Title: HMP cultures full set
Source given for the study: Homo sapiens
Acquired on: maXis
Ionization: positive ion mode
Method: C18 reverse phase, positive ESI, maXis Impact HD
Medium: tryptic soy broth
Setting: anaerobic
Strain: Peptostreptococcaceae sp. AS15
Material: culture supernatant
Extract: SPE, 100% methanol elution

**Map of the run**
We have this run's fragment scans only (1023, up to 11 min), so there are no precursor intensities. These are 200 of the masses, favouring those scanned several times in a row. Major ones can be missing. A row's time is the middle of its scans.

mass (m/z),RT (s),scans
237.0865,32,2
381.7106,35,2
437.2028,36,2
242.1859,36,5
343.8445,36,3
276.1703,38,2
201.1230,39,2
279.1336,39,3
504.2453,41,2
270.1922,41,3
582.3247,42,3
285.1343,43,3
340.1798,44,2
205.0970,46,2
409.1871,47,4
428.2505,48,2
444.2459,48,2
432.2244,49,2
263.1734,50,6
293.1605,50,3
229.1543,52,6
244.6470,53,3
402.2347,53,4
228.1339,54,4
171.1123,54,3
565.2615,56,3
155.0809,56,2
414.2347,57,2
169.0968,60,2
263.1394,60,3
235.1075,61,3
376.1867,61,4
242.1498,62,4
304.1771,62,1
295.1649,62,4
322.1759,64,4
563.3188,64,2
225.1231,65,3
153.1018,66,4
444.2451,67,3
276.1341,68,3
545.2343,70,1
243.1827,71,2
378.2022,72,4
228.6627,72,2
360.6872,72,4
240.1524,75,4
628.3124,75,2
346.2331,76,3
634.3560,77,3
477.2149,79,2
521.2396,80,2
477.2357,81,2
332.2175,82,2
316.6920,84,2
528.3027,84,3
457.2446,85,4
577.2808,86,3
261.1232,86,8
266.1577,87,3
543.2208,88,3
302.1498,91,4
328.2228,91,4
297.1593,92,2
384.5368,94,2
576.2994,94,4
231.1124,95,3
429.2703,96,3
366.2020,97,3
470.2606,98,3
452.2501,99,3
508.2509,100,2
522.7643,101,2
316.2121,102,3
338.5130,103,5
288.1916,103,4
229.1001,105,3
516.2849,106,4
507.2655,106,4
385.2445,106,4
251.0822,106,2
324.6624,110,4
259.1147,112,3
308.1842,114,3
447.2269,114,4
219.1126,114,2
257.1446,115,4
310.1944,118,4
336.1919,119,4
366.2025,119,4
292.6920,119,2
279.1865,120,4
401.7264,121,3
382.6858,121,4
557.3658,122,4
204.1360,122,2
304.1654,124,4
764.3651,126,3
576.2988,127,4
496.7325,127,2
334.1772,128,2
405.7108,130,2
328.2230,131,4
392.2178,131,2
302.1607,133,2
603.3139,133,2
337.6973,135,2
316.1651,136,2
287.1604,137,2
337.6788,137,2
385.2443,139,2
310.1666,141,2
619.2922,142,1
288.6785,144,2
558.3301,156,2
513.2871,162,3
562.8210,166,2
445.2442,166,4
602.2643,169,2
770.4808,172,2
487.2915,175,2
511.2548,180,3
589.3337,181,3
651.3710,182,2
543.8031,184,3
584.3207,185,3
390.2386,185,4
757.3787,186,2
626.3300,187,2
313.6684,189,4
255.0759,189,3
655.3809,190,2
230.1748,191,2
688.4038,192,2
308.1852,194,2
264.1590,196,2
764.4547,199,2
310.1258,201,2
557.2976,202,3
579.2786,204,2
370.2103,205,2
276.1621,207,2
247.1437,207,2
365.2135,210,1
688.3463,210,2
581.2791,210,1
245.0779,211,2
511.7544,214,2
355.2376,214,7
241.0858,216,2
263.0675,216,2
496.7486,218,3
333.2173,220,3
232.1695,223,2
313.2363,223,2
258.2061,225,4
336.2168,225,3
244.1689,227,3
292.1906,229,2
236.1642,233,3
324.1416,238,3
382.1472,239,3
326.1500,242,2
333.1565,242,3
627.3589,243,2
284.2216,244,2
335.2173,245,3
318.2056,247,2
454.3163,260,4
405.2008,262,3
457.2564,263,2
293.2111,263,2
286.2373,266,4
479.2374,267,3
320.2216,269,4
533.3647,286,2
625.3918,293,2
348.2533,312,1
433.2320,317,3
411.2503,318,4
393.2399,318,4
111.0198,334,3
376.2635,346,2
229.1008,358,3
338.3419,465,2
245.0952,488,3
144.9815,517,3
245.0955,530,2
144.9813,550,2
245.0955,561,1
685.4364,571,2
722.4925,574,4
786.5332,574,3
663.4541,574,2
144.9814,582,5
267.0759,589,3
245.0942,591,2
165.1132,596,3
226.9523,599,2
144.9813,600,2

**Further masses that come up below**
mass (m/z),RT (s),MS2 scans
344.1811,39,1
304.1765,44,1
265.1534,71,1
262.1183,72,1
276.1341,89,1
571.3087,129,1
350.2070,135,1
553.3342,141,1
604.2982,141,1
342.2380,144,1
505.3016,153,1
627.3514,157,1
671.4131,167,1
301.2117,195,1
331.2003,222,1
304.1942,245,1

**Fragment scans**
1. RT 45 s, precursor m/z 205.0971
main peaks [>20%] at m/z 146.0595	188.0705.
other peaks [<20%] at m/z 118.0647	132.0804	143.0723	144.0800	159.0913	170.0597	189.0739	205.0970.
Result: Putatively Tryptophan (C11H12N2O2, [M+H]+): NC(Cc1c[nH]c2ccccc12)C(=O)O Could also be O=C(O)CNCc1c[nH]c2ccccc12.
Fragment ions:
  m/z 205.0970 C11H13N2O2+ precursor
  m/z 188.0705 C11H10NO2+ (NH3 lost)
  m/z 170.0597 C11H8NO+ (H2O + NH3 lost)
  m/z 159.0913 C10H11N2+ (CH2O2 lost)
  m/z 146.0595 C9H8NO+ (C2H5NO lost)
  m/z 144.0800 C10H10N+ (CH3NO2 lost)
  m/z 132.0804 C9H10N+ (C2H3NO2 lost)
  m/z 118.0647 C8H8N+ (C3H5NO2 lost)

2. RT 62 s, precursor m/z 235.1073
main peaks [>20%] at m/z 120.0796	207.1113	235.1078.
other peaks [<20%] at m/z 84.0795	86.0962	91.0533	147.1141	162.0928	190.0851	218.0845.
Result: [M+H]+ of C12H14N2O3; probably CYCLO(-PHE-SER), O=C1NC(Cc2ccccc2)C(=O)NC1CO or a near isomer.
Fragment ions:
  m/z 235.1078 C12H15N2O3+ precursor
  m/z 207.1113 C11H15N2O2+ (CO lost)
  m/z 190.0851 C11H12NO2+ (CH3NO lost)
  m/z 91.0533 C7H7+

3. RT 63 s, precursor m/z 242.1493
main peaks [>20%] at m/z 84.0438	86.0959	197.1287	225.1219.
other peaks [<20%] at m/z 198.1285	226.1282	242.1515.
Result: Tentatively CC(C)CC1NC(=O)C(CCC(N)=O)NC1=O or a related isomer (C11H19N3O3, [M+H]+). Class: Carboxylic acids and derivatives.
Fragment ions:
  m/z 242.1515 C11H20N3O3+ precursor
  m/z 225.1219 C11H17N2O3+ (NH3 lost)
  m/z 197.1287 C10H17N2O2+ (CH3NO lost)
  m/z 86.0959 C5H12N+
  m/z 84.0438 C4H6NO+

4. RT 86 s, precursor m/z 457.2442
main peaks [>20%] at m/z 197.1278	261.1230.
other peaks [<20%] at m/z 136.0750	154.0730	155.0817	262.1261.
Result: Tentatively Mabetailiamide, CC(C)C1NC(=O)C2CCCN2C(=O)C(Cc2ccc(O)cc2)NC(=O)C2CCCN2C1=O or a related isomer (C24H32N4O5, [M+H]+).
Fragment ions:
  m/z 261.1230 C14H17N2O3+
  m/z 197.1278 C10H17N2O2+
  m/z 155.0817 C7H11N2O2+
  m/z 136.0750 C8H10NO+

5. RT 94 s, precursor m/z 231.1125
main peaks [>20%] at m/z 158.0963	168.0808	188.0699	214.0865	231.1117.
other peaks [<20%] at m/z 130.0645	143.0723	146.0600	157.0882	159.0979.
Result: Likely Tetrahydroharman-3-carboxylic acid, CC1NC(C(=O)O)Cc2c1[nH]c1ccccc21 (C13H14N2O2, [M+H]+).
Fragment ions:
  m/z 231.1117 C13H15N2O2+ precursor
  m/z 214.0865 C13H12NO2+ (NH3 lost)
  m/z 188.0699 C11H10NO2+ (C2H5N lost)
  m/z 168.0808 C12H10N+ (CH5NO2 lost)
  m/z 158.0963 C11H12N+ (C2H3NO2 lost)
  m/z 146.0600 C9H8NO+ (C4H7NO lost)
  m/z 143.0723 C10H9N+•
  m/z 130.0645 C9H8N+ indolylmethyl (quinolinium)
Possible structures for C13H14N2O2 [M+H]+ (probability):
  Tetrahydroharman-3-carboxylic acid, CC1NC(C(=O)O)Cc2c1[nH]c1ccccc21: 0.72
  none of these: 0.28

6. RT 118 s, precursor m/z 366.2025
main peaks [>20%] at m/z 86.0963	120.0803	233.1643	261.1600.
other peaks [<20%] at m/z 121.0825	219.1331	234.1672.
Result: Tentatively Phe-Leu-Ser, CC(C)CC(NC(=O)C(N)Cc1ccccc1)C(=O)NC(CO)C(=O)O or a related isomer (C18H27N3O5, [M+H]+). Class: Polypeptides.
Fragment ions:
  m/z 233.1643 C14H21N2O+
  m/z 219.1331 C9H19N2O4+
  m/z 86.0963 C5H12N+
Possible structures for C18H27N3O5 [M+H]+ (probability):
  Phe-Ile-Ser, CCC(C)C(NC(=O)C(N)Cc1ccccc1)C(=O)NC(CO)C(=O)O: 0.17
  Phe-Leu-Ser, CC(C)CC(NC(=O)C(N)Cc1ccccc1)C(=O)NC(CO)C(=O)O: 0.17
  Leu-Phe-Ser, CC(C)CC(N)C(=O)NC(Cc1ccccc1)C(=O)NC(CO)C(=O)O: 0.03
  none of these: 0.63

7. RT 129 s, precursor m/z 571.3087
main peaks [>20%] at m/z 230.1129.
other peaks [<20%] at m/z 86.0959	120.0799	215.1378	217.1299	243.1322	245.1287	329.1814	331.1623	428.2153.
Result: Tentatively CCC(C)C(NC(=O)C(N)CCC(=O)O)C(=O)NC(C(=O)N1CCCC1C(=O)NC(CC(N)=O)C(=O)O)C(C)C or a related isomer (C25H42N6O9, [M+H]+).
Fragment ions:
  m/z 428.2153 C23H30N3O5+
  m/z 329.1814 C14H25N4O5+
  m/z 243.1322 C11H19N2O4+
  m/z 230.1129 C9H16N3O4+
  m/z 215.1378 C10H19N2O3+
  m/z 86.0959 C5H12N+
Possible structures for C25H42N6O9 [M+H]+ (probability):
  CCC(C)C(NC(=O)C(N)CCC(=O)O)C(=O)NC(C(=O)N1CCCC1C(=O)NC(CC(N)=O)C(=O)O)C(C)C: 0.13
  none of these: 0.87

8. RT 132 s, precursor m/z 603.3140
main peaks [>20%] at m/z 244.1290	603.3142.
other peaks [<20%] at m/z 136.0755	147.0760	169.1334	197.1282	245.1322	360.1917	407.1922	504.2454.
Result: [M+H]+ of C29H42N6O8; probably CC(C)C(N)C(=O)N1CCCC1C(=O)NC(Cc1ccc(O)cc1)C(=O)N1CCCC1C(=O)NC(CCC(N)=O)C(=O)O or a near isomer. Class: Polypeptides.
Fragment ions:
  m/z 603.3142 C29H43N6O8+ precursor
  m/z 244.1290 C10H18N3O4+
  m/z 197.1282 C10H17N2O2+
  m/z 169.1334 C9H17N2O+
  m/z 147.0760 C5H11N2O3+
  m/z 136.0755 C8H10NO+

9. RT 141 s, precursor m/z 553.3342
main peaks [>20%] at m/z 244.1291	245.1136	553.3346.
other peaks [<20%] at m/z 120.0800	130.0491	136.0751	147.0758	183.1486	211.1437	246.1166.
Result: Tentatively CC(C)CC(N)C(=O)N1CCCC1C(=O)NC(C(=O)N1CCCC1C(=O)NC(CCC(N)=O)C(=O)O)C(C)C or a related isomer (C26H44N6O7, [M+H]+).
Fragment ions:
  m/z 553.3346 C26H45N6O7+ precursor
  m/z 245.1136 C11H13N6O+
  m/z 244.1291 C10H18N3O4+
  m/z 211.1437 C11H19N2O2+
  m/z 183.1486 C10H19N2O+
  m/z 147.0758 C5H11N2O3+
  m/z 136.0751 C8H10NO+
  m/z 130.0491 C5H8NO3+

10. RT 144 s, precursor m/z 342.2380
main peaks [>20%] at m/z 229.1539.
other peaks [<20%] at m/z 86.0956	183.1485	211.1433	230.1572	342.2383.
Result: Neutral formula C17H31N3O4 ([M+H]+); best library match diprotin A, SMILES CCC(C)C(N)C(=O)N1CCCC1C(=O)NC(C(=O)O)C(C)CC. No standard was run, so an isomer is possible.
Fragment ions:
  m/z 342.2383 C17H32N3O4+ precursor
  m/z 229.1539 C11H21N2O3+
  m/z 211.1433 C11H19N2O2+
  m/z 183.1485 C10H19N2O+
  m/z 86.0956 C5H12N+

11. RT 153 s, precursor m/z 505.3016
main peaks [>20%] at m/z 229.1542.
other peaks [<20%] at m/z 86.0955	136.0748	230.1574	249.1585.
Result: Tentatively CCC(C)C(NC(=O)C1CCCN1C(=O)C(NC(=O)C(N)Cc1ccc(O)cc1)C(C)CC)C(=O)O or a related isomer (C26H40N4O6, [M+H]+).
Fragment ions:
  m/z 249.1585 C14H21N2O2+
  m/z 229.1542 C11H21N2O3+
  m/z 136.0748 C8H10NO+
  m/z 86.0955 C5H12N+
Possible structures for C26H40N4O6 [M+H]+ (probability):
  CCC(C)C(NC(=O)C1CCCN1C(=O)C(NC(=O)C(N)Cc1ccc(O)cc1)C(C)CC)C(=O)O: 0.38
  CCC(C)C(NC(=O)C1CCCN1C(=O)C(CC(C)C)NC(=O)C(N)Cc1ccc(O)cc1)C(=O)O (in silico): 0.03
  CCC(C)C(NC(=O)C(N)Cc1ccc(O)cc1)C(=O)N1CCCC1C(=O)NC(CC(C)C)C(=O)O (in silico): 0.03
  none of these: 0.56

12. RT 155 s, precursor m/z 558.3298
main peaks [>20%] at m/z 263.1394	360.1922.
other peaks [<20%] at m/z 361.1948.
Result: [M+H]+ of C29H43N5O6; probably CC(C)C(N)C(=O)NC(C(=O)N1CCCC1C(=O)N1CCCC1C(=O)NC(Cc1ccccc1)C(=O)O)C(C)C or a near isomer.
Fragment ions:
  m/z 360.1922 C21H28O5+•

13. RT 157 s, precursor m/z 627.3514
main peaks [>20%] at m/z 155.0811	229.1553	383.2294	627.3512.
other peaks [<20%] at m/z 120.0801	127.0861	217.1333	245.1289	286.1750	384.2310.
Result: [M+H]+ of C32H46N6O7; probably Isoleucine, L-prolyl-phenylalanyl-prolylglycyl-prolyl-, CCC(C)C(NC(=O)C1CCCN1C(=O)CNC(=O)C1CCCN1C(=O)C(Cc1ccccc1)NC(=O)C1CCCN1)C(=O)O or a near isomer.
Fragment ions:
  m/z 627.3512 C32H47N6O7+ precursor
  m/z 286.1750 C13H24N3O4+
  m/z 217.1333 C13H17N2O+
  m/z 155.0811 C7H11N2O2+
  m/z 127.0861 C6H11N2O+

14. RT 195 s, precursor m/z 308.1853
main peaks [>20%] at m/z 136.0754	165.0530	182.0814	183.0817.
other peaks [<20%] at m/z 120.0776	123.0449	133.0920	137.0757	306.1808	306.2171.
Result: [M+H]+ of C17H25NO4; probably Tyr-C8:0, CCCCCCCC(=O)NC(Cc1ccc(O)cc1)C(=O)O or a near isomer. Class: Carboxylic acids and derivatives.
Fragment ions:
  m/z 182.0814 C9H12NO3+
  m/z 136.0754 C8H10NO+
Possible structures for C17H25NO4 [M+H]+ (probability):
  Tyr-C8:0, CCCCCCCC(=O)NC(Cc1ccc(O)cc1)C(=O)O: 0.43
  CCC(CC)CCC(=O)NC(Cc1ccc(O)cc1)C(=O)O (in silico): 0.03
  none of these: 0.54

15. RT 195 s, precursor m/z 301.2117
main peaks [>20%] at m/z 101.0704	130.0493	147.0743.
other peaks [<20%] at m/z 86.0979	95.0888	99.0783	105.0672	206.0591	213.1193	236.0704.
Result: [M+H]+ of C15H28N2O4; probably Gln-C10:0, CCCCCCCCCC(=O)NC(CCC(N)=O)C(=O)O or a near isomer.

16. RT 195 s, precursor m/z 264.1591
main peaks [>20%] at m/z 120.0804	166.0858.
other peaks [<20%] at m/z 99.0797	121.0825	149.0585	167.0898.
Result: Neutral formula C15H21NO3 ([M+H]+); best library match Phe-C6:0, SMILES CCCCCC(=O)NC(Cc1ccccc1)C(=O)O.
Fragment ions:
  m/z 166.0858 C9H12NO2+ (C6H10O lost)
  m/z 149.0585 C9H9O2+
  m/z 99.0797 C6H11O+

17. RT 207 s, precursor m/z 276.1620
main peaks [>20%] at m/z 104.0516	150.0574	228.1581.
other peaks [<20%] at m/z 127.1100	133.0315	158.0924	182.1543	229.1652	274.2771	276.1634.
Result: [M+H]+ of C13H25NO3S; probably Met-C8:0, CCCCCCCC(=O)NC(CCSC)C(=O)O or a near isomer. This scan alone may not settle the call.
Fragment ions:
  m/z 276.1634 C13H26NO3S+ precursor
  m/z 228.1581 C12H22NO3+ (CH4S lost)
  m/z 150.0574 C5H12NO2S+
  m/z 133.0315 C5H9O2S+
  m/z 104.0516 C4H10NS+
Possible structures for C13H25NO3S [M+H]+ (probability):
  Met-C8:0, CCCCCCCC(=O)NC(CCSC)C(=O)O: 0.35
  none of these: 0.65

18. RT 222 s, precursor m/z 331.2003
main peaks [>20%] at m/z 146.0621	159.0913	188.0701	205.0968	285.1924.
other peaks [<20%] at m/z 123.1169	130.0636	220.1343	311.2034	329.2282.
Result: Tentatively Trp-C8:0, CCCCCCCC(=O)NC(Cc1c[nH]c2ccccc12)C(=O)O or a related isomer (C19H26N2O3, [M+H]+). This scan alone may not settle the call.
Fragment ions:
  m/z 205.0968 C11H13N2O2+
  m/z 188.0701 C11H10NO2+
  m/z 159.0913 C10H11N2+
  m/z 123.1169 C9H15+
Possible structures for C19H26N2O3 [M+H]+ (probability):
  Trp-C8:0, CCCCCCCC(=O)NC(Cc1c[nH]c2ccccc12)C(=O)O: 0.13
  3-(1H-indol-3-yl)-2-(2-propylpentanoylamino)propanoic acid, CCCC(CCC)C(=O)NC(Cc1c[nH]c2ccccc12)C(=O)O: 0.04
  none of these: 0.83

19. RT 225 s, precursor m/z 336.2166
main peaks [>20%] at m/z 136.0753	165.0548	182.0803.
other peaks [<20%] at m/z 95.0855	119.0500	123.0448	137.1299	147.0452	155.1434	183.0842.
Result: Likely C10:0 N-Acyl Tyrosine, CCCCCCCCCC(=O)NC(Cc1ccc(O)cc1)C(=O)O (C19H29NO4, [M+H]+).
Fragment ions:
  m/z 182.0803 C9H12NO3+
  m/z 165.0548 C9H9O3+
  m/z 155.1434 C10H19O+
  m/z 136.0753 C8H10NO+ tyrosine immonium
  m/z 95.0855 C7H11+
Possible structures for C19H29NO4 [M+H]+ (probability):
  C10:0 N-Acyl Tyrosine, CCCCCCCCCC(=O)NC(Cc1ccc(O)cc1)C(=O)O: 0.75
  none of these: 0.25

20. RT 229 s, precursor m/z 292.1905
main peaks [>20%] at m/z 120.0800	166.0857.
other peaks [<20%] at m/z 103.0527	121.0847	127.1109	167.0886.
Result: Phe-C8:0, C17H25NO3, [M+H]+, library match (level 2). SMILES CCCCCCCC(=O)NC(Cc1ccccc1)C(=O)O.
Fragment ions:
  m/z 166.0857 C9H12NO2+
  m/z 127.1109 C8H15O+

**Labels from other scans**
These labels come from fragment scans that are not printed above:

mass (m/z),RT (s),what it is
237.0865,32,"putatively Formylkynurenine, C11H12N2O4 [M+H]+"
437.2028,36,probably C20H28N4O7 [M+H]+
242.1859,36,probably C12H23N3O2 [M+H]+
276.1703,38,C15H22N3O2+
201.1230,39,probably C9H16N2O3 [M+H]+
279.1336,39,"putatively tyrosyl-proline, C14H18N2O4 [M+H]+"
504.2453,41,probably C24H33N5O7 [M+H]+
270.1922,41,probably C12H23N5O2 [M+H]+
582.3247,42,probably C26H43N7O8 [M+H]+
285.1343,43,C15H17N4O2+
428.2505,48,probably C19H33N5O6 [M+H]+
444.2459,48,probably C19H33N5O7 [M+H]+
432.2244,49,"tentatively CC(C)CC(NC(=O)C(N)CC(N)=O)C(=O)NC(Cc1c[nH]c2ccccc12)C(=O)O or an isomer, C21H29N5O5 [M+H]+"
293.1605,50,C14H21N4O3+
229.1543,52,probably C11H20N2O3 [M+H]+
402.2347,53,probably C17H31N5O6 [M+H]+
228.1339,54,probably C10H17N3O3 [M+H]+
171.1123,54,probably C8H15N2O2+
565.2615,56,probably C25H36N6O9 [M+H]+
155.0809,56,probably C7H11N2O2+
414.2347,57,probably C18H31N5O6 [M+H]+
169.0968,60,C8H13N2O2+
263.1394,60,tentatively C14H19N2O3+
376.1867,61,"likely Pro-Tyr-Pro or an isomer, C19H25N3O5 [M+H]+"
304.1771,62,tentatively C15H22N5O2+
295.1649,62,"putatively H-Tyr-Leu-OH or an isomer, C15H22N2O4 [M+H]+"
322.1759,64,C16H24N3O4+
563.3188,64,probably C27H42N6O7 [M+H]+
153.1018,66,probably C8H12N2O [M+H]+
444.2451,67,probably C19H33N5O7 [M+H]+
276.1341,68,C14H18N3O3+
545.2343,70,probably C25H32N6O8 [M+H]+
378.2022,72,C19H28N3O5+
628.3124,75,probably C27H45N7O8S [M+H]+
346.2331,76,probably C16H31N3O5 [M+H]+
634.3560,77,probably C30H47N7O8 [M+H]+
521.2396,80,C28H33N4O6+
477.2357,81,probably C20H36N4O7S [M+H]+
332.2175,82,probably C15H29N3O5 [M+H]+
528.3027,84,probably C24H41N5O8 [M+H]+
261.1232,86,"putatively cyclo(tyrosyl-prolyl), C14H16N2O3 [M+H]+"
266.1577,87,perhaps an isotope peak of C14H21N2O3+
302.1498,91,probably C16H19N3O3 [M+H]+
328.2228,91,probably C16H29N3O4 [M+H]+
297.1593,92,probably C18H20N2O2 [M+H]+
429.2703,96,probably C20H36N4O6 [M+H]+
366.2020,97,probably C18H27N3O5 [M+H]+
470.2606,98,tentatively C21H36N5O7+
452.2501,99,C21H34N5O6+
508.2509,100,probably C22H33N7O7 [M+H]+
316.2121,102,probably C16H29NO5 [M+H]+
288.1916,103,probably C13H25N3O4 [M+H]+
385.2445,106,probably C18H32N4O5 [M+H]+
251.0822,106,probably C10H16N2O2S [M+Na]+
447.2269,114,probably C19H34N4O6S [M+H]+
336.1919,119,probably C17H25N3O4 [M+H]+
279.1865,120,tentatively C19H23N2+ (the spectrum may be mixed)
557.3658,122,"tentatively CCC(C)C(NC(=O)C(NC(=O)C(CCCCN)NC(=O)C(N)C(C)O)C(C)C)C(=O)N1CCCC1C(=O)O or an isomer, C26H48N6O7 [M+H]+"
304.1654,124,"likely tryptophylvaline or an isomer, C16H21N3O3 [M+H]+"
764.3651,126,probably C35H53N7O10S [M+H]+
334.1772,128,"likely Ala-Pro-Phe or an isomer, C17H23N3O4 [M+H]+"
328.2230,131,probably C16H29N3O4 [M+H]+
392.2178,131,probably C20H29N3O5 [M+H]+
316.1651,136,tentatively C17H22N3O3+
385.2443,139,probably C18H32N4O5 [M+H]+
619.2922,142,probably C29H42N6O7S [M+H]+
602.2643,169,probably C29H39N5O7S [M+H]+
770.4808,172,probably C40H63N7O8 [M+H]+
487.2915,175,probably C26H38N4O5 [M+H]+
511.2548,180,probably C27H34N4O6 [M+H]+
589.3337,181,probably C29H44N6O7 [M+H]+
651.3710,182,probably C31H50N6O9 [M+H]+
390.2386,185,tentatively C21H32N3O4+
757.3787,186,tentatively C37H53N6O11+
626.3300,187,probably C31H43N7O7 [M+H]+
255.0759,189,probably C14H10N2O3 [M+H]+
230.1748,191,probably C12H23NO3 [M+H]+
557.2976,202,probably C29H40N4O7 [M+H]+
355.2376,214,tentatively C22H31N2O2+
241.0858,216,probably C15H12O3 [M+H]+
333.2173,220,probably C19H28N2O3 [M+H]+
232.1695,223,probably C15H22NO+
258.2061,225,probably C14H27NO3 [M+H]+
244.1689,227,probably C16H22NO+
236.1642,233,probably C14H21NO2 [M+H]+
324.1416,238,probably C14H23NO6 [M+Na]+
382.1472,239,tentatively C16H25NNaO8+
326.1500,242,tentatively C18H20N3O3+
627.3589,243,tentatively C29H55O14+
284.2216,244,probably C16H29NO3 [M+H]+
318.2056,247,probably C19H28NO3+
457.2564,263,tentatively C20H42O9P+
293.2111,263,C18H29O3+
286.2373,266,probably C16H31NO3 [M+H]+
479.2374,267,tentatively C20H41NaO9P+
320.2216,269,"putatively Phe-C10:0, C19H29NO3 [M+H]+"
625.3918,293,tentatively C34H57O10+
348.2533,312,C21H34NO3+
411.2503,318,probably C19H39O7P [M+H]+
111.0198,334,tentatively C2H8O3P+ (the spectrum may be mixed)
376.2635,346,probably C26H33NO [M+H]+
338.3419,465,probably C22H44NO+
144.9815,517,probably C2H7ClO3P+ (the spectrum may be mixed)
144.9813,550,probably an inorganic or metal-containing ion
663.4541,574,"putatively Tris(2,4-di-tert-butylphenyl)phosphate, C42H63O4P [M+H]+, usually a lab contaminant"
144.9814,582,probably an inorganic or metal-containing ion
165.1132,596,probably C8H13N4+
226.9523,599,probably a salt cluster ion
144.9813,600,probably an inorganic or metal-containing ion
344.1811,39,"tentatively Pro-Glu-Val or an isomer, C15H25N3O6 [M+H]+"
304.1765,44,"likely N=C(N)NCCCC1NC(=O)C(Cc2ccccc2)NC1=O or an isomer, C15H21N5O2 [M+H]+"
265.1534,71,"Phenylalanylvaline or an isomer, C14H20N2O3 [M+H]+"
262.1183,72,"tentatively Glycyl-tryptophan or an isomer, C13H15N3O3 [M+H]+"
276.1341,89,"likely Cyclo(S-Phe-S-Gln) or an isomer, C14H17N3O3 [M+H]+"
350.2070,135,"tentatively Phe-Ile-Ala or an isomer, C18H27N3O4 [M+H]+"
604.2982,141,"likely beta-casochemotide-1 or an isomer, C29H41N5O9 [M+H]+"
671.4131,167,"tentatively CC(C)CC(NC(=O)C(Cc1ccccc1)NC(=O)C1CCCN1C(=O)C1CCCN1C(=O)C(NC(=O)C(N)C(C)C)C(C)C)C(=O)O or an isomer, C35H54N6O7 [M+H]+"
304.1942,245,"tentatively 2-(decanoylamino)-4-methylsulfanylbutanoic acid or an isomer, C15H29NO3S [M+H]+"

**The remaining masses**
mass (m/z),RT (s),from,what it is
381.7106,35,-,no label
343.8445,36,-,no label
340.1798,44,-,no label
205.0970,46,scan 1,"putatively Tryptophan or an isomer, C11H12N2O2 [M+H]+"
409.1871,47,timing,probably [2M+H]+ of the molecule that gives 205.0970 (putatively Tryptophan or an isomer)
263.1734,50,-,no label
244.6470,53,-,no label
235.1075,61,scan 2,"likely CYCLO(-PHE-SER) or an isomer, C12H14N2O3 [M+H]+"
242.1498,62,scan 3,"tentatively CC(C)CC1NC(=O)C(CCC(N)=O)NC1=O or an isomer, C11H19N3O3 [M+H]+"
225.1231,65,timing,probably [M+H-NH3]+ of the molecule that gives 242.1498 (tentatively CC(C)CC1NC(=O)C(CCC(N)=O)NC1=O or an isomer)
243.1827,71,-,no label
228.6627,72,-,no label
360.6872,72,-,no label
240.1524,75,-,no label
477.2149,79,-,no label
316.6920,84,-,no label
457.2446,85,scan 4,"tentatively Mabetailiamide or an isomer, C24H32N4O5 [M+H]+"
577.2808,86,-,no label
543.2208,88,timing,probably [2M+Na]+ of the molecule that gives 261.1232 (putatively cyclo(tyrosyl-prolyl))
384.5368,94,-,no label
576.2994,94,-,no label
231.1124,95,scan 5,"likely Tetrahydroharman-3-carboxylic acid, C13H14N2O2 [M+H]+"
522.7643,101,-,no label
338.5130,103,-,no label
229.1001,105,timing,probably [M+H]+ of the molecule that gives 251.0822 (C10H16N2O2S)
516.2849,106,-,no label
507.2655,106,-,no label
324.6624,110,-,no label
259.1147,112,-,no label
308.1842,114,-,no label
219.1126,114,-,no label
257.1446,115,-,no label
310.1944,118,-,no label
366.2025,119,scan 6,"tentatively Phe-Leu-Ser or an isomer, C18H27N3O5 [M+H]+"
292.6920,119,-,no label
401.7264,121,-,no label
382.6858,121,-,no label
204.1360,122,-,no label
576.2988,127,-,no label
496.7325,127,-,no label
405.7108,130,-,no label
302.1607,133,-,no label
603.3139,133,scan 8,"likely CC(C)C(N)C(=O)N1CCCC1C(=O)NC(Cc1ccc(O)cc1)C(=O)N1CCCC1C(=O)NC(CCC(N)=O)C(=O)O or an isomer, C29H42N6O8 [M+H]+"
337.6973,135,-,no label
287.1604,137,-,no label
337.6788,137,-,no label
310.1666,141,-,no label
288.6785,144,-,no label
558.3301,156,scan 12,"likely CC(C)C(N)C(=O)NC(C(=O)N1CCCC1C(=O)N1CCCC1C(=O)NC(Cc1ccccc1)C(=O)O)C(C)C or an isomer, C29H43N5O6 [M+H]+"
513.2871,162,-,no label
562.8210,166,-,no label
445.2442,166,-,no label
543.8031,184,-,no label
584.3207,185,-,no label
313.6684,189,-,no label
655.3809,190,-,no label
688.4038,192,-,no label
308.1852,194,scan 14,"likely Tyr-C8:0 or an isomer, C17H25NO4 [M+H]+"
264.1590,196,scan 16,"putatively Phe-C6:0, C15H21NO3 [M+H]+"
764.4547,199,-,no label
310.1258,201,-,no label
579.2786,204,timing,probably [M+Na]+ of the molecule that gives 557.2976 (C29H40N4O7)
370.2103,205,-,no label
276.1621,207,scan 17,"likely Met-C8:0 or an isomer, C13H25NO3S [M+H]+"
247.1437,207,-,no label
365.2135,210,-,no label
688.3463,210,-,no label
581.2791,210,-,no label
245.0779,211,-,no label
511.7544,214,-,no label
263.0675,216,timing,probably [M+Na]+ of the molecule that gives 241.0858 (C15H12O3)
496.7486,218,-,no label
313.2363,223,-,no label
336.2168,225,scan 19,"likely C10:0 N-Acyl Tyrosine, C19H29NO4 [M+H]+"
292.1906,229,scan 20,"putatively Phe-C8:0, C17H25NO3 [M+H]+"
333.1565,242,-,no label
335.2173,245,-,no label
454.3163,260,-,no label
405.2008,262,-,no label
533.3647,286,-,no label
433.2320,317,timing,probably [M+Na]+ of the molecule that gives 411.2503 (C19H39O7P)
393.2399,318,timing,probably [M+H-H2O]+ of the molecule that gives 411.2503 (C19H39O7P)
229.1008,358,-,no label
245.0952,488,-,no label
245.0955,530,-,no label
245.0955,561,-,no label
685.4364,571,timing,"probably [M+Na]+ of the molecule that gives 663.4541 (putatively Tris(2,4-di-tert-butylphenyl)phosphate), usually a lab contaminant"
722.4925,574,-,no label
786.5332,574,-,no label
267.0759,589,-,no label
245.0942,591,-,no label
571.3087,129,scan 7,"tentatively CCC(C)C(NC(=O)C(N)CCC(=O)O)C(=O)NC(C(=O)N1CCCC1C(=O)NC(CC(N)=O)C(=O)O)C(C)C or an isomer, C25H42N6O9 [M+H]+"
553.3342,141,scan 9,"tentatively CC(C)CC(N)C(=O)N1CCCC1C(=O)NC(C(=O)N1CCCC1C(=O)NC(CCC(N)=O)C(=O)O)C(C)C or an isomer, C26H44N6O7 [M+H]+"
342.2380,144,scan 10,"putatively diprotin A or an isomer, C17H31N3O4 [M+H]+"
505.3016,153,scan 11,"tentatively CCC(C)C(NC(=O)C1CCCN1C(=O)C(NC(=O)C(N)Cc1ccc(O)cc1)C(C)CC)C(=O)O or an isomer, C26H40N4O6 [M+H]+"
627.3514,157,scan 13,"likely Isoleucine, L-prolyl-phenylalanyl-prolylglycyl-prolyl- or an isomer, C32H46N6O7 [M+H]+"
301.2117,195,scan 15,"likely Gln-C10:0 or an isomer, C15H28N2O4 [M+H]+"
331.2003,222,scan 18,"tentatively Trp-C8:0 or an isomer, C19H26N2O3 [M+H]+"

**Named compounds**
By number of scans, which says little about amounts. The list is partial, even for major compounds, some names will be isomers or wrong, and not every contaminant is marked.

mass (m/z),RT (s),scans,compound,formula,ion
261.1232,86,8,putatively cyclo(tyrosyl-prolyl),C14H16N2O3,[M+H]+
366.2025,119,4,tentatively Phe-Leu-Ser or an isomer,C18H27N3O5,[M+H]+
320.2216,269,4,putatively Phe-C10:0,C19H29NO3,[M+H]+
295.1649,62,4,putatively H-Tyr-Leu-OH or an isomer,C15H22N2O4,[M+H]+
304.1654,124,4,likely tryptophylvaline or an isomer,C16H21N3O3,[M+H]+
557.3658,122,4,tentatively CCC(C)C(NC(=O)C(NC(=O)C(CCCCN)NC(=O)C(N)C(C)O)C(C)C)C(=O)N1CCCC1C(=O)O or an isomer,C26H48N6O7,[M+H]+
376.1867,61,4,likely Pro-Tyr-Pro or an isomer,C19H25N3O5,[M+H]+
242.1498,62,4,tentatively CC(C)CC1NC(=O)C(CCC(N)=O)NC1=O or an isomer,C11H19N3O3,[M+H]+
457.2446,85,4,tentatively Mabetailiamide or an isomer,C24H32N4O5,[M+H]+
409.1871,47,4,putatively Tryptophan or an isomer,C11H12N2O2,probably [2M+H]+
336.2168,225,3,likely C10:0 N-Acyl Tyrosine,C19H29NO4,[M+H]+
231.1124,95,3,likely Tetrahydroharman-3-carboxylic acid,C13H14N2O2,[M+H]+
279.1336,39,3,putatively tyrosyl-proline,C14H18N2O4,[M+H]+
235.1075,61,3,likely CYCLO(-PHE-SER) or an isomer,C12H14N2O3,[M+H]+
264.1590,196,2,putatively Phe-C6:0,C15H21NO3,[M+H]+
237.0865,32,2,putatively Formylkynurenine,C11H12N2O4,[M+H]+
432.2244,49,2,tentatively CC(C)CC(NC(=O)C(N)CC(N)=O)C(=O)NC(Cc1c[nH]c2ccccc12)C(=O)O or an isomer,C21H29N5O5,[M+H]+
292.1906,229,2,putatively Phe-C8:0,C17H25NO3,[M+H]+
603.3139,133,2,likely CC(C)C(N)C(=O)N1CCCC1C(=O)NC(Cc1ccc(O)cc1)C(=O)N1CCCC1C(=O)NC(CCC(N)=O)C(=O)O or an isomer,C29H42N6O8,[M+H]+
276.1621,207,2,likely Met-C8:0 or an isomer,C13H25NO3S,[M+H]+
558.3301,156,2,likely CC(C)C(N)C(=O)NC(C(=O)N1CCCC1C(=O)N1CCCC1C(=O)NC(Cc1ccccc1)C(=O)O)C(C)C or an isomer,C29H43N5O6,[M+H]+
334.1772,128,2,likely Ala-Pro-Phe or an isomer,C17H23N3O4,[M+H]+
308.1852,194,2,likely Tyr-C8:0 or an isomer,C17H25NO4,[M+H]+
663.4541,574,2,"putatively Tris(2,4-di-tert-butylphenyl)phosphate, usually a lab contaminant",C42H63O4P,[M+H]+
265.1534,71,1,Phenylalanylvaline or an isomer,C14H20N2O3,[M+H]+
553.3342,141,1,tentatively CC(C)CC(N)C(=O)N1CCCC1C(=O)NC(C(=O)N1CCCC1C(=O)NC(CCC(N)=O)C(=O)O)C(C)C or an isomer,C26H44N6O7,[M+H]+
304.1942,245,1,tentatively 2-(decanoylamino)-4-methylsulfanylbutanoic acid or an isomer,C15H29NO3S,[M+H]+
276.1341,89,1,likely Cyclo(S-Phe-S-Gln) or an isomer,C14H17N3O3,[M+H]+
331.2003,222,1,tentatively Trp-C8:0 or an isomer,C19H26N2O3,[M+H]+
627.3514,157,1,"likely Isoleucine, L-prolyl-phenylalanyl-prolylglycyl-prolyl- or an isomer",C32H46N6O7,[M+H]+
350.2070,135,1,tentatively Phe-Ile-Ala or an isomer,C18H27N3O4,[M+H]+
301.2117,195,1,likely Gln-C10:0 or an isomer,C15H28N2O4,[M+H]+
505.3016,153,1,tentatively CCC(C)C(NC(=O)C1CCCN1C(=O)C(NC(=O)C(N)Cc1ccc(O)cc1)C(C)CC)C(=O)O or an isomer,C26H40N4O6,[M+H]+
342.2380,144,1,putatively diprotin A or an isomer,C17H31N3O4,[M+H]+
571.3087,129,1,tentatively CCC(C)C(NC(=O)C(N)CCC(=O)O)C(=O)NC(C(=O)N1CCCC1C(=O)NC(CC(N)=O)C(=O)O)C(C)C or an isomer,C25H42N6O9,[M+H]+
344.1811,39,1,tentatively Pro-Glu-Val or an isomer,C15H25N3O6,[M+H]+
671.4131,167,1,tentatively CC(C)CC(NC(=O)C(Cc1ccccc1)NC(=O)C1CCCN1C(=O)C1CCCN1C(=O)C(NC(=O)C(N)C(C)C)C(C)C)C(=O)O or an isomer,C35H54N6O7,[M+H]+
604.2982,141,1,likely beta-casochemotide-1 or an isomer,C29H41N5O9,[M+H]+
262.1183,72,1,tentatively Glycyl-tryptophan or an isomer,C13H15N3O3,[M+H]+
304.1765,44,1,likely N=C(N)NCCCC1NC(=O)C(Cc2ccccc2)NC1=O or an isomer,C15H21N5O2,[M+H]+